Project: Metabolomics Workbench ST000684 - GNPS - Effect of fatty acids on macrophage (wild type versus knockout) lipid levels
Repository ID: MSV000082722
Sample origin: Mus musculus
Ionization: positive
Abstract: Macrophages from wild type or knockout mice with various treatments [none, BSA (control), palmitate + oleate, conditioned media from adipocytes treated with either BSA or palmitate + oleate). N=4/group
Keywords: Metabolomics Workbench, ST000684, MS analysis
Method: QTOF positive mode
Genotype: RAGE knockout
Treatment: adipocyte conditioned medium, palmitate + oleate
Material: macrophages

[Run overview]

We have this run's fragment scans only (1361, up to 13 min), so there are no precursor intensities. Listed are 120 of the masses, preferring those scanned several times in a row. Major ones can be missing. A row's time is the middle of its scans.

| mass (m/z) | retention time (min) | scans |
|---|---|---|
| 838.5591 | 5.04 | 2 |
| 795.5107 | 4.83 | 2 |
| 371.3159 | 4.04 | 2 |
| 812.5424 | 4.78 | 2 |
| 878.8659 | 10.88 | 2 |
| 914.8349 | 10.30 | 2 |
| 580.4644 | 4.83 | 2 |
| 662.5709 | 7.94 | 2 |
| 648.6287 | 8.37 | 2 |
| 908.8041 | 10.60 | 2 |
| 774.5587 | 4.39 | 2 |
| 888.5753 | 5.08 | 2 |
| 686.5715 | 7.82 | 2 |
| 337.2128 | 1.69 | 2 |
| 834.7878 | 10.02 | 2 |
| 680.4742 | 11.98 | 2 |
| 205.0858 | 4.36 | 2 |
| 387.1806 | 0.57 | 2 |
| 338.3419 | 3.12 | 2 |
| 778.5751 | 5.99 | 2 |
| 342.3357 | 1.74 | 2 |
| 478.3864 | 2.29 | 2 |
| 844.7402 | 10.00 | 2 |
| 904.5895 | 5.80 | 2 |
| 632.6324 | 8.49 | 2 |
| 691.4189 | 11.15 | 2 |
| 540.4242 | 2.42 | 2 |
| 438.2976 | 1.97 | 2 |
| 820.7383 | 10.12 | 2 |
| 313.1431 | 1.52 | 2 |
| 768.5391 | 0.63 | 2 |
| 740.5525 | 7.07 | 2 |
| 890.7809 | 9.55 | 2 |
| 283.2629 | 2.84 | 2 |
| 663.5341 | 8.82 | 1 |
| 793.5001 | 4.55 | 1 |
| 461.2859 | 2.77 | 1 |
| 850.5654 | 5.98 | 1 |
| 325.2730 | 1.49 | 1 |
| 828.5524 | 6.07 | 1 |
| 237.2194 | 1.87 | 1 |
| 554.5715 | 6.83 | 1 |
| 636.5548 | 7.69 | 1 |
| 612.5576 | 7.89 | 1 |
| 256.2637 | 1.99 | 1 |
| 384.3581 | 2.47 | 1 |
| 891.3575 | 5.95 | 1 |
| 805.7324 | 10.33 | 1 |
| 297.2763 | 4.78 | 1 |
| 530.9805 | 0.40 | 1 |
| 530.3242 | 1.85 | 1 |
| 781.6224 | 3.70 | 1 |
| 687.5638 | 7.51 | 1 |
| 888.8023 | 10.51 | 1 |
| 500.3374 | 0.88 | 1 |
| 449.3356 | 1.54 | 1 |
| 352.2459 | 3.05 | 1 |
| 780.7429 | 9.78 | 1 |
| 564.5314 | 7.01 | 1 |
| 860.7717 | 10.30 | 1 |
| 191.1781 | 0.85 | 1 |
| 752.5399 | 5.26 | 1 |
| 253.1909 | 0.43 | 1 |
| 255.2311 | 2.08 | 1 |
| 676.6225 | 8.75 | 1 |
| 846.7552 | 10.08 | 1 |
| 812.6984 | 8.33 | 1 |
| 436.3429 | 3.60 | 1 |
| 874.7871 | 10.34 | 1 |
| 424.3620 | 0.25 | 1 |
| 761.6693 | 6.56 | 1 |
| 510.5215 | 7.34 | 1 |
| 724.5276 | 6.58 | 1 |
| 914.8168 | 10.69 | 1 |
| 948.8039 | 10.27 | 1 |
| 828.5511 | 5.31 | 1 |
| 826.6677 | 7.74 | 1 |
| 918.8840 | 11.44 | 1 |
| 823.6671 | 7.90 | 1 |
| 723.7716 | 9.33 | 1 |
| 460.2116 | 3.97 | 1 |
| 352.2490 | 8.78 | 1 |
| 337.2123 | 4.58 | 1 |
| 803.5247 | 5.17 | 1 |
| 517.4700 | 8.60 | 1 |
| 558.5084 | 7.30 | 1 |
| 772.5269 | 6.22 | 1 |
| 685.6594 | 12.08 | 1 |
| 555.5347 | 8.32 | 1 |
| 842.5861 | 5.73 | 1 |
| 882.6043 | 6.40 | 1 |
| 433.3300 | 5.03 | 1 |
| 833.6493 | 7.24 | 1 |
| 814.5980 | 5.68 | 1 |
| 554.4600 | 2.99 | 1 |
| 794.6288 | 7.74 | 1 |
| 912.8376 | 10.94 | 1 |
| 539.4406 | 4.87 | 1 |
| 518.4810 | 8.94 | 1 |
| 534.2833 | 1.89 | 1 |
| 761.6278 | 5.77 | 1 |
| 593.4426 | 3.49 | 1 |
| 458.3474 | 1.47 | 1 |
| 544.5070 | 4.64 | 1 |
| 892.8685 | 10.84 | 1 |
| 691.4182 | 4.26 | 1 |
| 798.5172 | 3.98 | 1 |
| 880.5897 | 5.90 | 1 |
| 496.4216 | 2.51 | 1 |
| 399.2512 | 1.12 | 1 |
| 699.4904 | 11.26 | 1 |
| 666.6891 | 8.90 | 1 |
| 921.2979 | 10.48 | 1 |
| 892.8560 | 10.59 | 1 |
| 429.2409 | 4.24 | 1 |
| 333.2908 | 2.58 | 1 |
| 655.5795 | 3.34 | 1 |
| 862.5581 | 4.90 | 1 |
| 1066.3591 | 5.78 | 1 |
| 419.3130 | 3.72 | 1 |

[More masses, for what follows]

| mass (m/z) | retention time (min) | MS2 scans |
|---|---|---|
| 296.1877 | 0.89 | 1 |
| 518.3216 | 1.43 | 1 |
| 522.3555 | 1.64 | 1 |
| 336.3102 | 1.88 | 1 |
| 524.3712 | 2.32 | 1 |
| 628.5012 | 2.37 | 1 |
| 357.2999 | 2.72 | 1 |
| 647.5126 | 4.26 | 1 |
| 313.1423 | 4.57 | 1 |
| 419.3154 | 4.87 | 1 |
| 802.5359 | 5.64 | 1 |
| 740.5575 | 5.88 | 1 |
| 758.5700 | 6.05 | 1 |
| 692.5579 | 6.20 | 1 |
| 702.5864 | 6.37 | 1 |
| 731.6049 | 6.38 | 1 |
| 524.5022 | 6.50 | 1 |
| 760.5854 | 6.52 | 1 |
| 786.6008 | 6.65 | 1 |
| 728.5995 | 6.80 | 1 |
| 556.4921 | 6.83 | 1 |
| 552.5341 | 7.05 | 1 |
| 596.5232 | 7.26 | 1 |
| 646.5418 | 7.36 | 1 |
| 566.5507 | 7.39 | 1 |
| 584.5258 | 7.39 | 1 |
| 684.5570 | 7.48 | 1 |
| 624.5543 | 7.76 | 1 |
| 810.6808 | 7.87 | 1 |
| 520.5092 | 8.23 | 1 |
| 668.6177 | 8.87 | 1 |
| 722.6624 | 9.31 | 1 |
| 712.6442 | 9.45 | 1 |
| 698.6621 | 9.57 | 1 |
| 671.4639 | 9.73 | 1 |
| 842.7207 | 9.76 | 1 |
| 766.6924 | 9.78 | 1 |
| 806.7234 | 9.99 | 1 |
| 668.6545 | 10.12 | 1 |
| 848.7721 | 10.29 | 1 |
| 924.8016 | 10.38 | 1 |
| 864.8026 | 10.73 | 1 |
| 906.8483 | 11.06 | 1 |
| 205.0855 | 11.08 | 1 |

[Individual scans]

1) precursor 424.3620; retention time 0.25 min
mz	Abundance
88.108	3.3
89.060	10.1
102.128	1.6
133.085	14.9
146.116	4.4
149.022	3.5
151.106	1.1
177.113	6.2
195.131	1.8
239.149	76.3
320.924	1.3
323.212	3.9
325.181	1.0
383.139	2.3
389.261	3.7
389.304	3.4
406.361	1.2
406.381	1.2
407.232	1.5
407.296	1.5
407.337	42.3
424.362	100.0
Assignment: Laureth-5, CCCCCCCCCCCCOCCOCCOCCOCCOCCO or a close isomer (C22H46O6, [M+NH4]+). Class: Organooxygen compounds.
Ranked candidates for C22H46O6 [M+NH4]+: Laureth-5, CCCCCCCCCCCCOCCOCCOCCOCCOCCO, p=38%; CCCCCCCCCCC(C)OCCOCCOCCOCCOCCO, p=4%; not listed, p=58%
Annotated peaks: m/z 424.362 precursor; m/z 407.337 C22H47O6+ (loss of NH3); m/z 239.149 C10H23O6+

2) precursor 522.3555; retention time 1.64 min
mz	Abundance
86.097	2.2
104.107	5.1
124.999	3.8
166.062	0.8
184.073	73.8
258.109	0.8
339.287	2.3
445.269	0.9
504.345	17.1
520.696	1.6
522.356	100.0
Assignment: Lipid: LPC 18:1 (C26H52NO7P, [M+H]+).
Annotated peaks: m/z 522.356 precursor; m/z 504.345 C26H51NO6P+ (loss of H2O); m/z 184.073 C5H15NO4P+; m/z 124.999 C2H6O4P+; m/z 104.107 C5H14NO+

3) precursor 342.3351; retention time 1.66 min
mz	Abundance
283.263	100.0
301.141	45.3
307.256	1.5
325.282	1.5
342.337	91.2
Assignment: [M]+ of C21H44NO2; a weak lead is hexadecanoylcholine, CCCCCCCCCCCCCCCC(=O)OCC[N+](C)(C)C or something close to it. Class: Organonitrogen compounds.
Annotated peaks: m/z 342.337 precursor; m/z 283.263 C18H35O2+ (loss of C3H9N)

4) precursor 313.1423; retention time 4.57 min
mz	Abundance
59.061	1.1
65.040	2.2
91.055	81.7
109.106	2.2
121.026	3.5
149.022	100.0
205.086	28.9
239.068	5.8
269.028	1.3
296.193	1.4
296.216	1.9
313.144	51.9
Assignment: Likely Benzyl butyl phthalate, CCCCOC(=O)c1ccccc1C(=O)OCc1ccccc1 or a close isomer (C19H20O4, [M+H]+). Class: Benzene and substituted derivatives.
Ranked candidates for C19H20O4 [M+H]+: Benzyl butyl phthalate, CCCCOC(=O)c1ccccc1C(=O)OCc1ccccc1, p=45%; not listed, p=55%
Annotated peaks: m/z 313.144 precursor; m/z 205.086 C12H13O3+; m/z 149.022 C8H5O3+; m/z 91.055 C7H7+

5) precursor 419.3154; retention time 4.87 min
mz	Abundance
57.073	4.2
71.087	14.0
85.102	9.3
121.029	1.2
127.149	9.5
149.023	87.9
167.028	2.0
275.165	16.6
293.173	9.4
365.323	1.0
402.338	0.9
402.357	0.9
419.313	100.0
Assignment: Likely Diisononyl phthalate, CC(C)CCCCCCOC(=O)c1ccccc1C(=O)OCCCCCCC(C)C or a close isomer (C26H42O4, [M+H]+). Class: Benzene and substituted derivatives.
Annotated peaks: m/z 419.313 precursor; m/z 293.173 C17H25O4+; m/z 275.165 C17H23O3+; m/z 149.023 C8H5O3+; m/z 127.149 C9H19+; m/z 85.102 C6H13+

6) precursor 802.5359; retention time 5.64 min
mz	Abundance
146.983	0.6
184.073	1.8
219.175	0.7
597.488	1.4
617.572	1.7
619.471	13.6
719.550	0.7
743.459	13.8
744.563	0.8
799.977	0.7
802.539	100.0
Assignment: Likely the lipid PC 36:5 (C44H78NO8P, [M+Na]+).
Annotated peaks: m/z 802.539 precursor; m/z 743.459 C41H69NaO8P+ (loss of C3H9N); m/z 219.175 C15H23O+

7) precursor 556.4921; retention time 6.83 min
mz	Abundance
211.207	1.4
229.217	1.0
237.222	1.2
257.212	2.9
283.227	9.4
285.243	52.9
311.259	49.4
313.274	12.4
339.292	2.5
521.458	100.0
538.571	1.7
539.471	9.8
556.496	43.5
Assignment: Lipid: DG 14:0_16:1 (C33H62O5, [M+NH4]+). Chain lengths come from the fragments; sn-positions and double-bond positions are open.
Annotated peaks: m/z 556.496 precursor; m/z 521.458 C33H61O4+ (loss of H2O + NH3); m/z 313.274 C19H37O3+; m/z 311.259 C19H35O3+; m/z 285.243 C17H33O3+; m/z 283.227 C17H31O3+

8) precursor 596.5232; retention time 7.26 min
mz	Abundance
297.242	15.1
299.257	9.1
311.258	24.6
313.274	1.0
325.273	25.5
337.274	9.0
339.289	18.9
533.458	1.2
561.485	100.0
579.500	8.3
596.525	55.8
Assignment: Lipid: DG 33:2 (C36H66O5, [M+NH4]+).
Annotated peaks: m/z 596.525 precursor; m/z 579.500 C36H67O5+ (loss of NH3); m/z 561.485 C36H65O4+ (loss of H2O + NH3); m/z 339.289 C21H39O3+; m/z 337.274 C21H37O3+; m/z 325.273 C20H37O3+; m/z 311.258 C19H35O3+; m/z 299.257 C18H35O3+; m/z 297.242 C18H33O3+

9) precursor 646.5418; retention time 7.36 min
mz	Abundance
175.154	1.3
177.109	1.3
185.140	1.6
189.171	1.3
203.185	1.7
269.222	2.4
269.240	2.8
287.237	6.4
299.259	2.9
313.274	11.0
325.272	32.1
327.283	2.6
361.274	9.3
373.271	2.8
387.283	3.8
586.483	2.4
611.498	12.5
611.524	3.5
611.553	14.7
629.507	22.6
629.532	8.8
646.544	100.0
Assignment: Level 3: DG 37:5 | C40H68O5 | [M+NH4]+. Only the total of carbons and double bonds is known.
Annotated peaks: m/z 646.544 precursor; m/z 611.524 C40H69NO3+•; m/z 586.483 C37H64NO4+ (loss of C3H8O); m/z 361.274 C23H37O3+; m/z 325.272 C20H37O3+; m/z 313.274 C19H37O3+; m/z 299.259 C18H35O3+; m/z 287.237 C20H31O+

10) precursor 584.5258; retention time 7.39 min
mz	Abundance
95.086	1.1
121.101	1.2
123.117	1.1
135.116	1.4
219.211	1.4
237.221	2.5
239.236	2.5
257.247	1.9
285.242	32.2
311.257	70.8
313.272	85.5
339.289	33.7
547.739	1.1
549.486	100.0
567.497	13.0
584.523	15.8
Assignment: Fragments are those of a diacylglycerol. Mass fits DG 32:1, C35H66O5, as [M+NH4]+.
Annotated peaks: m/z 584.523 precursor; m/z 567.497 C35H67O5+ (loss of NH3); m/z 549.486 C35H65O4+ (loss of H2O + NH3); m/z 339.289 C21H39O3+; m/z 313.272 C19H37O3+; m/z 311.257 C19H35O3+; m/z 285.242 C17H33O3+

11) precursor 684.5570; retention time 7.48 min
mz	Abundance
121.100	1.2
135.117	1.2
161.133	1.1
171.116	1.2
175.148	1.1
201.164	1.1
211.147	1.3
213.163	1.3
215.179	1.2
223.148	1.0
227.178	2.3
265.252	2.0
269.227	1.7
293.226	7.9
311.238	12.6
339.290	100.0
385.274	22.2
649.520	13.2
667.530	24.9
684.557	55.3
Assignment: The fragments point to diacylglycerol: DG 18:1_22:6, C43H70O5, [M+NH4]+.
Annotated peaks: m/z 684.557 precursor; m/z 667.530 C43H71O5+ (loss of NH3); m/z 649.520 C43H69O4+ (loss of H2O + NH3); m/z 385.274 C25H37O3+; m/z 339.290 C21H39O3+; m/z 311.238 C22H31O+; m/z 293.226 C22H29+

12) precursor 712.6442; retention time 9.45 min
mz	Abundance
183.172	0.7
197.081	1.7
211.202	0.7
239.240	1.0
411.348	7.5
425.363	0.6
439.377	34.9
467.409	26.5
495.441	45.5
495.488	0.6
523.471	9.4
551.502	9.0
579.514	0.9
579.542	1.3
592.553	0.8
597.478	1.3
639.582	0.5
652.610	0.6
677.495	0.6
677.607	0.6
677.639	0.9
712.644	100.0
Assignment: Level 3: TG 40:0 | C43H82O6 | [M+NH4]+. Only the total of carbons and double bonds is known.
Annotated peaks: m/z 712.644 precursor; m/z 551.502 C35H67O4+; m/z 523.471 C33H63O4+; m/z 495.441 C31H59O4+; m/z 467.409 C29H55O4+; m/z 439.377 C27H51O4+; m/z 411.348 C25H47O4+

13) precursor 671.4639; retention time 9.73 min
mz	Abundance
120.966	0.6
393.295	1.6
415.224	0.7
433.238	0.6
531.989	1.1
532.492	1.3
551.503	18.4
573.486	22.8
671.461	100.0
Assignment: A weak lead: PA 34:3, C37H67O8P, [M+H]+.
Annotated peaks: m/z 671.461 precursor; m/z 573.486 C37H65O4+ (loss of H3PO4); m/z 551.503 C35H67O4+

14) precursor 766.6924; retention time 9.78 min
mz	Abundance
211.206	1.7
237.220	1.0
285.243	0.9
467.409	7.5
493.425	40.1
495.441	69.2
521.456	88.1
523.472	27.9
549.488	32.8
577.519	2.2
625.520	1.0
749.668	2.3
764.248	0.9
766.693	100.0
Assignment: Lipid: TG 44:1 (C47H88O6, [M+NH4]+).
Annotated peaks: m/z 766.693 precursor; m/z 549.488 C35H65O4+; m/z 523.472 C33H63O4+; m/z 521.456 C33H61O4+; m/z 495.441 C31H59O4+; m/z 493.425 C31H57O4+; m/z 467.409 C29H55O4+

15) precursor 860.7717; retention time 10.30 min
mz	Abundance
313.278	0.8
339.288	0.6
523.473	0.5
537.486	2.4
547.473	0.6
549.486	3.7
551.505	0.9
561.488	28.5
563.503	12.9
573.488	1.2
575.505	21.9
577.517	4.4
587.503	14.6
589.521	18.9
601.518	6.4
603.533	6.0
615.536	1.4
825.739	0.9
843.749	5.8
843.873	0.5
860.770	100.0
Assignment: Lipid: TG 51:3 (C54H98O6, [M+NH4]+).
Annotated peaks: m/z 860.770 precursor; m/z 615.536 C40H71O4+; m/z 603.533 C39H71O4+; m/z 601.518 C39H69O4+; m/z 589.521 C38H69O4+; m/z 587.503 C38H67O4+; m/z 577.517 C37H69O4+; m/z 575.505 C37H67O4+; m/z 573.488 C37H65O4+; m/z 563.503 C36H67O4+; m/z 561.488 C36H65O4+; m/z 549.486 C35H65O4+; m/z 537.486 C34H65O4+

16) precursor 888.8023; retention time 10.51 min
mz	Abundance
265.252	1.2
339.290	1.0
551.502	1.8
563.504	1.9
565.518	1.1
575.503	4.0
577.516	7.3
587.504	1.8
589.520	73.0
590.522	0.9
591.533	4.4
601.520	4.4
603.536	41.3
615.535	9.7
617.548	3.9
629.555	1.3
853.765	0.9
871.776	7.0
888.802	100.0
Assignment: triacylglycerol; TG 53:3; C56H102O6; [M+NH4]+.
Annotated peaks: m/z 888.802 precursor; m/z 871.776 C56H103O6+ (loss of NH3); m/z 617.548 C40H73O4+; m/z 615.535 C40H71O4+; m/z 603.536 C39H71O4+; m/z 601.520 C39H69O4+; m/z 591.533 C38H71O4+; m/z 589.520 C38H69O4+; m/z 577.516 C37H69O4+; m/z 575.503 C37H67O4+

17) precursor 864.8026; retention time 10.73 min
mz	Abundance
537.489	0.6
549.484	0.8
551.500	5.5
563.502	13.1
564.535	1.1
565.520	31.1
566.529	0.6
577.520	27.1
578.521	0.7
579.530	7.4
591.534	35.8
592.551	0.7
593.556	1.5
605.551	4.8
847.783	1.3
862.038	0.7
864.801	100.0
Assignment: [M+NH4]+ of TG 51:1, C54H102O6 (rule-based lipid annotation).
Annotated peaks: m/z 864.801 precursor; m/z 605.551 C39H73O4+; m/z 591.534 C38H71O4+; m/z 577.520 C37H69O4+; m/z 565.520 C36H69O4+; m/z 563.502 C36H67O4+; m/z 551.500 C35H67O4+

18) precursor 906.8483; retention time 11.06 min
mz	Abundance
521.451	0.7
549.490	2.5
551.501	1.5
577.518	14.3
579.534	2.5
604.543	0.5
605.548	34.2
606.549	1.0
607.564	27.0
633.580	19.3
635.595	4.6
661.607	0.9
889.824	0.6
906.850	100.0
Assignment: Level 3: TG 54:1 | C57H108O6 | [M+NH4]+.
Annotated peaks: m/z 906.850 precursor; m/z 635.595 C41H79O4+; m/z 633.580 C41H77O4+; m/z 607.564 C39H75O4+; m/z 605.548 C39H73O4+; m/z 579.534 C37H71O4+; m/z 577.518 C37H69O4+; m/z 551.501 C35H67O4+; m/z 549.490 C35H65O4+

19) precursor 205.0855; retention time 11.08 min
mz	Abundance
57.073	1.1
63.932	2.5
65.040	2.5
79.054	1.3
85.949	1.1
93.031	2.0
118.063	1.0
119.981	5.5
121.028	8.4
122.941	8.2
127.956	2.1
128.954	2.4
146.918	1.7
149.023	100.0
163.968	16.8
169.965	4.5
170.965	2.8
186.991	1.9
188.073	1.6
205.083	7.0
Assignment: Likely Monobutyl phthalate, CCCCOC(=O)c1ccccc1C(=O)O or a close isomer (C12H14O4, [M+H-H2O]+). Class: Benzene and substituted derivatives.
Ranked candidates for C12H14O4 [M+H-H2O]+: Monobutyl phthalate, CCCCOC(=O)c1ccccc1C(=O)O, p=40%; not listed, p=60%
Annotated peaks: m/z 205.083 precursor; m/z 149.023 C8H5O3+ (loss of C4H8); m/z 121.028 C7H5O2+ (loss of C5H8O)

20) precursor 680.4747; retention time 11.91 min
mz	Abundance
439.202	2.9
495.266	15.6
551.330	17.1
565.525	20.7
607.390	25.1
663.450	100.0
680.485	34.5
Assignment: Likely Tris(2,4-di-tert-butylphenyl)phosphate, CC(C)(C)c1ccc(OP(=O)(Oc2ccc(C(C)(C)C)cc2C(C)(C)C)Oc2ccc(C(C)(C)C)cc2C(C)(C)C)c(C(C)(C)C)c1 or a close isomer (C42H63O4P, [M+NH4]+). Class: Organic phosphoric acids and derivatives.
Ranked candidates for C42H63O4P [M+NH4]+: Tris(2,4-di-tert-butylphenyl)phosphate, CC(C)(C)c1ccc(OP(=O)(Oc2ccc(C(C)(C)C)cc2C(C)(C)C)Oc2ccc(C(C)(C)C)cc2C(C)(C)C)c(C(C)(C)C)c1, p=36%; tris(3,5-ditert-butylphenyl) phosphate, CC(C)(C)c1cc(OP(=O)(Oc2cc(C(C)(C)C)cc(C(C)(C)C)c2)Oc2cc(C(C)(C)C)cc(C(C)(C)C)c2)cc(C(C)(C)C)c1, p=4%; not listed, p=60%
Annotated peaks: m/z 680.485 precursor; m/z 663.450 C42H64O4P+ (loss of NH3); m/z 607.390 C38H56O4P+ (loss of C4H11N); m/z 551.330 C34H48O4P+; m/z 495.266 C30H40O4P+

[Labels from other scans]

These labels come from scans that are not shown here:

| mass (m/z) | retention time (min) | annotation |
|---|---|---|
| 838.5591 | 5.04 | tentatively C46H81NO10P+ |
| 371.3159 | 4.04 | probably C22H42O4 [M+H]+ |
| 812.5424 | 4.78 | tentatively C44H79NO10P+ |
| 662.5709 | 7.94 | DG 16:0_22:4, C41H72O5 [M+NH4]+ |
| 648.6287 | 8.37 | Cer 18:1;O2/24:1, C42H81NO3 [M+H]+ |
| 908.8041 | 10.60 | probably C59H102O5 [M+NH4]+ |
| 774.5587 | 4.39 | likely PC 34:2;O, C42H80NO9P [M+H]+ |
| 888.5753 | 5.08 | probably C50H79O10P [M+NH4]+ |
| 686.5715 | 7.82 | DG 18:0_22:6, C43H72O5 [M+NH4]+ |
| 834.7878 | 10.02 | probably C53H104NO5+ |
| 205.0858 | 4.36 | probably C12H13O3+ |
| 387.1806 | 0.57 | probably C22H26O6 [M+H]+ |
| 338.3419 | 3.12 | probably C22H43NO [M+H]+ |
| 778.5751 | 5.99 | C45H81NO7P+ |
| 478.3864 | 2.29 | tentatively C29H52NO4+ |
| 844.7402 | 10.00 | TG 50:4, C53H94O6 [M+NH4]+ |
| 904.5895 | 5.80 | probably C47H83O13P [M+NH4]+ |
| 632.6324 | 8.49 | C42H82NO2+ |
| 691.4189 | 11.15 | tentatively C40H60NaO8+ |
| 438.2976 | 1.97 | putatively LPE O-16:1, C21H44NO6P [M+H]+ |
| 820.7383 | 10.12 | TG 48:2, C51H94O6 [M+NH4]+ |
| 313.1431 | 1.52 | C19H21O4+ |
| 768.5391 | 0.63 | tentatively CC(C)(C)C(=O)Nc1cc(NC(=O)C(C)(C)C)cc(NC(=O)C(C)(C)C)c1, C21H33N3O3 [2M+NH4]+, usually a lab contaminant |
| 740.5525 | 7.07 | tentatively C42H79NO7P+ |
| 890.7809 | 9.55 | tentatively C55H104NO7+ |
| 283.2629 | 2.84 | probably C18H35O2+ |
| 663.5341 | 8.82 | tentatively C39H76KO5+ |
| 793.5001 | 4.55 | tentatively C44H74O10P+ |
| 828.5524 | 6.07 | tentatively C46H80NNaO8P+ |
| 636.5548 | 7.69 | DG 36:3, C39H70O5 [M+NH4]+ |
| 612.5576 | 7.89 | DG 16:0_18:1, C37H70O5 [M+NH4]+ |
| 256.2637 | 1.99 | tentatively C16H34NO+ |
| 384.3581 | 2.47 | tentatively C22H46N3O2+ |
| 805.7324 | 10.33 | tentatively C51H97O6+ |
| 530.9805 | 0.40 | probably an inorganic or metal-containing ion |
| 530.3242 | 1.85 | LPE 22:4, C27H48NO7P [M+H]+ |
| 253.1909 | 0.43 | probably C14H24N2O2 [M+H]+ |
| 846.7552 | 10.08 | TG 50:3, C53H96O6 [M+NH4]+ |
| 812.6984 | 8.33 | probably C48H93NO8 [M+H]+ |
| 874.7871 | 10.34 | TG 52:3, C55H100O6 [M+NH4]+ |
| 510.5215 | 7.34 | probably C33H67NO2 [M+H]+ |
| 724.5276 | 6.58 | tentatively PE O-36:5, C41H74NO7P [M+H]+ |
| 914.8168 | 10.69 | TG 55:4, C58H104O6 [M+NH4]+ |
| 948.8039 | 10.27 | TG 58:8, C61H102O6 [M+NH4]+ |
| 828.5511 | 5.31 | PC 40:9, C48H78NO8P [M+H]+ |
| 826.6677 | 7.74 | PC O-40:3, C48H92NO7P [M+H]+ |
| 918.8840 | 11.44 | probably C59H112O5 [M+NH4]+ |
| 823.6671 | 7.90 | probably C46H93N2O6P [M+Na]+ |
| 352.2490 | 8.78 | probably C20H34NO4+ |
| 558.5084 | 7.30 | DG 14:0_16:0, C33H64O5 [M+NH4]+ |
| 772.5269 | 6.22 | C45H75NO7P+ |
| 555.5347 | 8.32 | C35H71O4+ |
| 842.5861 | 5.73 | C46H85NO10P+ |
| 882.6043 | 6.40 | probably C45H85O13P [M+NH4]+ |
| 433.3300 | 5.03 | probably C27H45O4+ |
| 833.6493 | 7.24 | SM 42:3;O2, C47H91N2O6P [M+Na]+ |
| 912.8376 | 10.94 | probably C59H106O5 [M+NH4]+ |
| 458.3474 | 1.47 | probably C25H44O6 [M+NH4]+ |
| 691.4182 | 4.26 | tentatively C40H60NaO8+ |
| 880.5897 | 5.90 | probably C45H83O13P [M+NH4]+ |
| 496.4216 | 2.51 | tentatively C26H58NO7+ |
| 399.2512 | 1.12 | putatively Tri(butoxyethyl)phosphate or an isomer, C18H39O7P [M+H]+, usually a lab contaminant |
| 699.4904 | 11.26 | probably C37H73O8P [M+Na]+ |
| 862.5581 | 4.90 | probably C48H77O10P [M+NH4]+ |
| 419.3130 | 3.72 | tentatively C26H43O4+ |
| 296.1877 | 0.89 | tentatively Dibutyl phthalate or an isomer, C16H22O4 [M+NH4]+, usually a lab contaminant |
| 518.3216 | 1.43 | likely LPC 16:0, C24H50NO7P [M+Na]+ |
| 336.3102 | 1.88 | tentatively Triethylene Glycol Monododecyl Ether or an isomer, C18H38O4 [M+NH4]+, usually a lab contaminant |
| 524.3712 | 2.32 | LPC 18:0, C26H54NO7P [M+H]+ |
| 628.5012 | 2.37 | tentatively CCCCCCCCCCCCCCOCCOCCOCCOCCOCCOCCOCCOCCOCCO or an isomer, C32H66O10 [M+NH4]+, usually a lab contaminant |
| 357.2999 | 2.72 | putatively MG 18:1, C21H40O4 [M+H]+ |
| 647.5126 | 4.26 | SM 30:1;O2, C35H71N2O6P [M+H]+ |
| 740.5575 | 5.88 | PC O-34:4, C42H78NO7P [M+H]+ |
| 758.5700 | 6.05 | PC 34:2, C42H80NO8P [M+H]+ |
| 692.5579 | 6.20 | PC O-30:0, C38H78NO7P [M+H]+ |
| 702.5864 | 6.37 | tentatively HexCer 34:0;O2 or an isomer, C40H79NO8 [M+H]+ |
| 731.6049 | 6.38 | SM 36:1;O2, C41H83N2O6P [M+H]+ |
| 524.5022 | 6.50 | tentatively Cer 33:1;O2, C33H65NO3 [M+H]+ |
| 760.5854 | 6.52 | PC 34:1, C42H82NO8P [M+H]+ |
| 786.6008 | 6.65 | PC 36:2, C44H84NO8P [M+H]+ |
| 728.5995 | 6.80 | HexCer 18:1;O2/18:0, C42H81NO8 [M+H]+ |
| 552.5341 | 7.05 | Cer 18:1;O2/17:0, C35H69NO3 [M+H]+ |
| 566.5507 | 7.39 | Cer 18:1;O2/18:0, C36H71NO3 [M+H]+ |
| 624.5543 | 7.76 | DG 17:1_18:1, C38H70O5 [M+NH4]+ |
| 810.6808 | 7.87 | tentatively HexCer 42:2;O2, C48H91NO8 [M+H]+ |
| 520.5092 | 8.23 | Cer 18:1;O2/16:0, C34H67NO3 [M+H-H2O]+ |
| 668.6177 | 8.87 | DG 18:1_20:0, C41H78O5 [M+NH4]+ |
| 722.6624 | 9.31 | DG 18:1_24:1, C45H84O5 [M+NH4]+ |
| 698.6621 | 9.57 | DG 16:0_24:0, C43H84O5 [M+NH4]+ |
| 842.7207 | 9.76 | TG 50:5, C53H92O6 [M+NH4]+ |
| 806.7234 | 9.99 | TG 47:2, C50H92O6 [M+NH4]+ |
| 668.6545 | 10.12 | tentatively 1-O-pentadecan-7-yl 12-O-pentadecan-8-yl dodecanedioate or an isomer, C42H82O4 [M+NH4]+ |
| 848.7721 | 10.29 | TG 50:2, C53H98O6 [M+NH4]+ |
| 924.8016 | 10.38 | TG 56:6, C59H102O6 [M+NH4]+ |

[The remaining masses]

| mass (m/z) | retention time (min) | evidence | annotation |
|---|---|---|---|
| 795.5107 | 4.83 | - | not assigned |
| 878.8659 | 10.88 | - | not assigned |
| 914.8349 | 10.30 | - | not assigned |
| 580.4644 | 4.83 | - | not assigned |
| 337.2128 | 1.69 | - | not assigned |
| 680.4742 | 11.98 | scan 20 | likely Tris(2,4-di-tert-butylphenyl)phosphate or an isomer, C42H63O4P [M+NH4]+, usually a lab contaminant |
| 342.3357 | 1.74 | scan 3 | tentatively hexadecanoylcholine or an isomer, C21H44NO2 [M]+ |
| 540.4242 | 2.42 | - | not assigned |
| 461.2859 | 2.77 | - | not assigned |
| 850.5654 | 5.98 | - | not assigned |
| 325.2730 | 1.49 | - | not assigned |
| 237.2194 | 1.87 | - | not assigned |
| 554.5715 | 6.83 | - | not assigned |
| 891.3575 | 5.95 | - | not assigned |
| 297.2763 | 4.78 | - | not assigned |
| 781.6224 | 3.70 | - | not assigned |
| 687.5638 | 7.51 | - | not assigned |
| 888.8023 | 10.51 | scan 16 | TG 53:3, C56H102O6 [M+NH4]+ |
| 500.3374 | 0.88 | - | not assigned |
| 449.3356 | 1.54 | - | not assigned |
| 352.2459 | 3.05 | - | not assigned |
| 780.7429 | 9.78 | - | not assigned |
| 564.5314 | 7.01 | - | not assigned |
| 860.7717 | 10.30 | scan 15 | TG 51:3, C54H98O6 [M+NH4]+ |
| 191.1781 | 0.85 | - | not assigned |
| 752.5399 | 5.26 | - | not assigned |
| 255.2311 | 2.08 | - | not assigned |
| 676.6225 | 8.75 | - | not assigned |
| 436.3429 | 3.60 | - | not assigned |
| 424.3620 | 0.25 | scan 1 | Laureth-5 or an isomer, C22H46O6 [M+NH4]+, usually a lab contaminant |
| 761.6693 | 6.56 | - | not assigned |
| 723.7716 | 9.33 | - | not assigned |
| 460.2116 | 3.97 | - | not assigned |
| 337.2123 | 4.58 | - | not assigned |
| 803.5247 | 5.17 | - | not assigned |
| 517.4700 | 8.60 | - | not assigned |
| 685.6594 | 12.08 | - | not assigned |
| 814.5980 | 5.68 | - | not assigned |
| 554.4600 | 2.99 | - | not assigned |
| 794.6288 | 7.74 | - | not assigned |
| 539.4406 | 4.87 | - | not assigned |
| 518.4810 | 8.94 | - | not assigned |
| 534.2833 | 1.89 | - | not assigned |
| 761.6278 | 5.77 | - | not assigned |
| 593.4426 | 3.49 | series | likely an ethoxylated polymer, one of a series with steps of C2H4O |
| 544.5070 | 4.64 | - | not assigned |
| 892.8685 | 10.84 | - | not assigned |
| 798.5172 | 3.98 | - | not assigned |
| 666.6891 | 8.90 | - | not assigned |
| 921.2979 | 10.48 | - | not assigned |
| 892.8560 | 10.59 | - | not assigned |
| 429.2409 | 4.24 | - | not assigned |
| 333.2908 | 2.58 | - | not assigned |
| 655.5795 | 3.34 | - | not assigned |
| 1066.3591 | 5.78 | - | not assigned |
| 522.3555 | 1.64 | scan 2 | LPC 18:1, C26H52NO7P [M+H]+ |
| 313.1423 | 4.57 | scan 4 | likely Benzyl butyl phthalate or an isomer, C19H20O4 [M+H]+, usually a lab contaminant |
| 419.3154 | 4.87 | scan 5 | likely Diisononyl phthalate or an isomer, C26H42O4 [M+H]+, usually a lab contaminant |
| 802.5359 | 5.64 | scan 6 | likely PC 36:5, C44H78NO8P [M+Na]+ |
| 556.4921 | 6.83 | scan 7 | DG 14:0_16:1, C33H62O5 [M+NH4]+ |
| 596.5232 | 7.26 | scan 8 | DG 33:2, C36H66O5 [M+NH4]+ |
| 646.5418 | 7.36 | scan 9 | DG 37:5, C40H68O5 [M+NH4]+ |
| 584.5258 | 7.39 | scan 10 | DG 32:1, C35H66O5 [M+NH4]+ |
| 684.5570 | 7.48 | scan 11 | DG 18:1_22:6, C43H70O5 [M+NH4]+ |
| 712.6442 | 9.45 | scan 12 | TG 40:0, C43H82O6 [M+NH4]+ |
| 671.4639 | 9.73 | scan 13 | tentatively PA 34:3, C37H67O8P [M+H]+ |
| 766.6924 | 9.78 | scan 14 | TG 44:1, C47H88O6 [M+NH4]+ |
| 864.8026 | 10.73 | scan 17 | TG 51:1, C54H102O6 [M+NH4]+ |
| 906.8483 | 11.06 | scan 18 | TG 54:1, C57H108O6 [M+NH4]+ |
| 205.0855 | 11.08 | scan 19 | likely Monobutyl phthalate or an isomer, C12H14O4 [M+H-H2O]+, usually a lab contaminant |

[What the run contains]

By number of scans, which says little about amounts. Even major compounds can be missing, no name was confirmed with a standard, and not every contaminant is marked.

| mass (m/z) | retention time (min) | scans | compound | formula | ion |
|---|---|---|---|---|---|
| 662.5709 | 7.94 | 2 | DG 16:0_22:4 | C41H72O5 | [M+NH4]+ |
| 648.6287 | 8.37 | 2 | Cer 18:1;O2/24:1 | C42H81NO3 | [M+H]+ |
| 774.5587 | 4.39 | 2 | likely PC 34:2;O | C42H80NO9P | [M+H]+ |
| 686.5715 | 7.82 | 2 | DG 18:0_22:6 | C43H72O5 | [M+NH4]+ |
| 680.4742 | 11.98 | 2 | likely Tris(2,4-di-tert-butylphenyl)phosphate or an isomer, usually a lab contaminant | C42H63O4P | [M+NH4]+ |
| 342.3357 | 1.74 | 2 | tentatively hexadecanoylcholine or an isomer | C21H44NO2 | [M]+ |
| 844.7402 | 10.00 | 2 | TG 50:4 | C53H94O6 | [M+NH4]+ |
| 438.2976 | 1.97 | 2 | putatively LPE O-16:1 | C21H44NO6P | [M+H]+ |
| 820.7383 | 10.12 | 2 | TG 48:2 | C51H94O6 | [M+NH4]+ |
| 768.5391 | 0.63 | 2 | tentatively CC(C)(C)C(=O)Nc1cc(NC(=O)C(C)(C)C)cc(NC(=O)C(C)(C)C)c1, usually a lab contaminant | C21H33N3O3 | [2M+NH4]+ |
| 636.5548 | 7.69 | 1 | DG 36:3 | C39H70O5 | [M+NH4]+ |
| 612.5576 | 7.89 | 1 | DG 16:0_18:1 | C37H70O5 | [M+NH4]+ |
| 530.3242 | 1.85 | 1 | LPE 22:4 | C27H48NO7P | [M+H]+ |
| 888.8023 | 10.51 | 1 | TG 53:3 | C56H102O6 | [M+NH4]+ |
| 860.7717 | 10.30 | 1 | TG 51:3 | C54H98O6 | [M+NH4]+ |
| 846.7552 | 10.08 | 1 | TG 50:3 | C53H96O6 | [M+NH4]+ |
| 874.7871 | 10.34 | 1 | TG 52:3 | C55H100O6 | [M+NH4]+ |
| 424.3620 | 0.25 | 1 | Laureth-5 or an isomer, usually a lab contaminant | C22H46O6 | [M+NH4]+ |
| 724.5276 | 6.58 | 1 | tentatively PE O-36:5 | C41H74NO7P | [M+H]+ |
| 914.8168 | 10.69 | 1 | TG 55:4 | C58H104O6 | [M+NH4]+ |
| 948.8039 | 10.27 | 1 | TG 58:8 | C61H102O6 | [M+NH4]+ |
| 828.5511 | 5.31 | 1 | PC 40:9 | C48H78NO8P | [M+H]+ |
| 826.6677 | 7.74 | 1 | PC O-40:3 | C48H92NO7P | [M+H]+ |
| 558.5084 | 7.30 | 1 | DG 14:0_16:0 | C33H64O5 | [M+NH4]+ |
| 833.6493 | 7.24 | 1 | SM 42:3;O2 | C47H91N2O6P | [M+Na]+ |
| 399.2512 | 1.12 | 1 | putatively Tri(butoxyethyl)phosphate or an isomer, usually a lab contaminant | C18H39O7P | [M+H]+ |
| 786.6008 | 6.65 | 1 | PC 36:2 | C44H84NO8P | [M+H]+ |
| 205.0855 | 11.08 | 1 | likely Monobutyl phthalate or an isomer, usually a lab contaminant | C12H14O4 | [M+H-H2O]+ |
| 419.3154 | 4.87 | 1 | likely Diisononyl phthalate or an isomer, usually a lab contaminant | C26H42O4 | [M+H]+ |
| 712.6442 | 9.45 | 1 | TG 40:0 | C43H82O6 | [M+NH4]+ |
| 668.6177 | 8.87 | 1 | DG 18:1_20:0 | C41H78O5 | [M+NH4]+ |
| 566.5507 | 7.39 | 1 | Cer 18:1;O2/18:0 | C36H71NO3 | [M+H]+ |
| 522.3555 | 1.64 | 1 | LPC 18:1 | C26H52NO7P | [M+H]+ |
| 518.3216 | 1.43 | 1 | likely LPC 16:0 | C24H50NO7P | [M+Na]+ |
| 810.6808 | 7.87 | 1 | tentatively HexCer 42:2;O2 | C48H91NO8 | [M+H]+ |
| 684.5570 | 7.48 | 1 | DG 18:1_22:6 | C43H70O5 | [M+NH4]+ |
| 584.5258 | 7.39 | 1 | DG 32:1 | C35H66O5 | [M+NH4]+ |
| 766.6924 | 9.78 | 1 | TG 44:1 | C47H88O6 | [M+NH4]+ |
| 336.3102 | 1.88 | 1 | tentatively Triethylene Glycol Monododecyl Ether or an isomer, usually a lab contaminant | C18H38O4 | [M+NH4]+ |
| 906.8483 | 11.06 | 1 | TG 54:1 | C57H108O6 | [M+NH4]+ |
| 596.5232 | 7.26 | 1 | DG 33:2 | C36H66O5 | [M+NH4]+ |
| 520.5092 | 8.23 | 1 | Cer 18:1;O2/16:0 | C34H67NO3 | [M+H-H2O]+ |
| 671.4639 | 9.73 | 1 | tentatively PA 34:3 | C37H67O8P | [M+H]+ |
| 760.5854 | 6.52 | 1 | PC 34:1 | C42H82NO8P | [M+H]+ |
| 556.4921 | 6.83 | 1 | DG 14:0_16:1 | C33H62O5 | [M+NH4]+ |
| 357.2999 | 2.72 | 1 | putatively MG 18:1 | C21H40O4 | [M+H]+ |
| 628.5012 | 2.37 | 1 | tentatively CCCCCCCCCCCCCCOCCOCCOCCOCCOCCOCCOCCOCCOCCO or an isomer, usually a lab contaminant | C32H66O10 | [M+NH4]+ |
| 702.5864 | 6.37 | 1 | tentatively HexCer 34:0;O2 or an isomer | C40H79NO8 | [M+H]+ |
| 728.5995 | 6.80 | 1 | HexCer 18:1;O2/18:0 | C42H81NO8 | [M+H]+ |
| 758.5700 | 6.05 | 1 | PC 34:2 | C42H80NO8P | [M+H]+ |
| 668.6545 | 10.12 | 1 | tentatively 1-O-pentadecan-7-yl 12-O-pentadecan-8-yl dodecanedioate or an isomer | C42H82O4 | [M+NH4]+ |
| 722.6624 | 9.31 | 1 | DG 18:1_24:1 | C45H84O5 | [M+NH4]+ |
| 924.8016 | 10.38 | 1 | TG 56:6 | C59H102O6 | [M+NH4]+ |
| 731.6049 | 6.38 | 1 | SM 36:1;O2 | C41H83N2O6P | [M+H]+ |
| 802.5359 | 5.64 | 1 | likely PC 36:5 | C44H78NO8P | [M+Na]+ |
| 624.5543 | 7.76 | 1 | DG 17:1_18:1 | C38H70O5 | [M+NH4]+ |
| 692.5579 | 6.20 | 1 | PC O-30:0 | C38H78NO7P | [M+H]+ |
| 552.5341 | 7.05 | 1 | Cer 18:1;O2/17:0 | C35H69NO3 | [M+H]+ |
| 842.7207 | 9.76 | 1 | TG 50:5 | C53H92O6 | [M+NH4]+ |
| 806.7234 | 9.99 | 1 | TG 47:2 | C50H92O6 | [M+NH4]+ |
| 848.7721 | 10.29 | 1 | TG 50:2 | C53H98O6 | [M+NH4]+ |
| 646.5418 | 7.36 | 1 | DG 37:5 | C40H68O5 | [M+NH4]+ |
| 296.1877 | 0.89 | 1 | tentatively Dibutyl phthalate or an isomer, usually a lab contaminant | C16H22O4 | [M+NH4]+ |
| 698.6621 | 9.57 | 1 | DG 16:0_24:0 | C43H84O5 | [M+NH4]+ |
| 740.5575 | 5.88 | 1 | PC O-34:4 | C42H78NO7P | [M+H]+ |
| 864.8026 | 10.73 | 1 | TG 51:1 | C54H102O6 | [M+NH4]+ |
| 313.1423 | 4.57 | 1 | likely Benzyl butyl phthalate or an isomer, usually a lab contaminant | C19H20O4 | [M+H]+ |
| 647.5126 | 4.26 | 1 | SM 30:1;O2 | C35H71N2O6P | [M+H]+ |
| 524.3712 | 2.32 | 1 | LPC 18:0 | C26H54NO7P | [M+H]+ |
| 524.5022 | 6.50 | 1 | tentatively Cer 33:1;O2 | C33H65NO3 | [M+H]+ |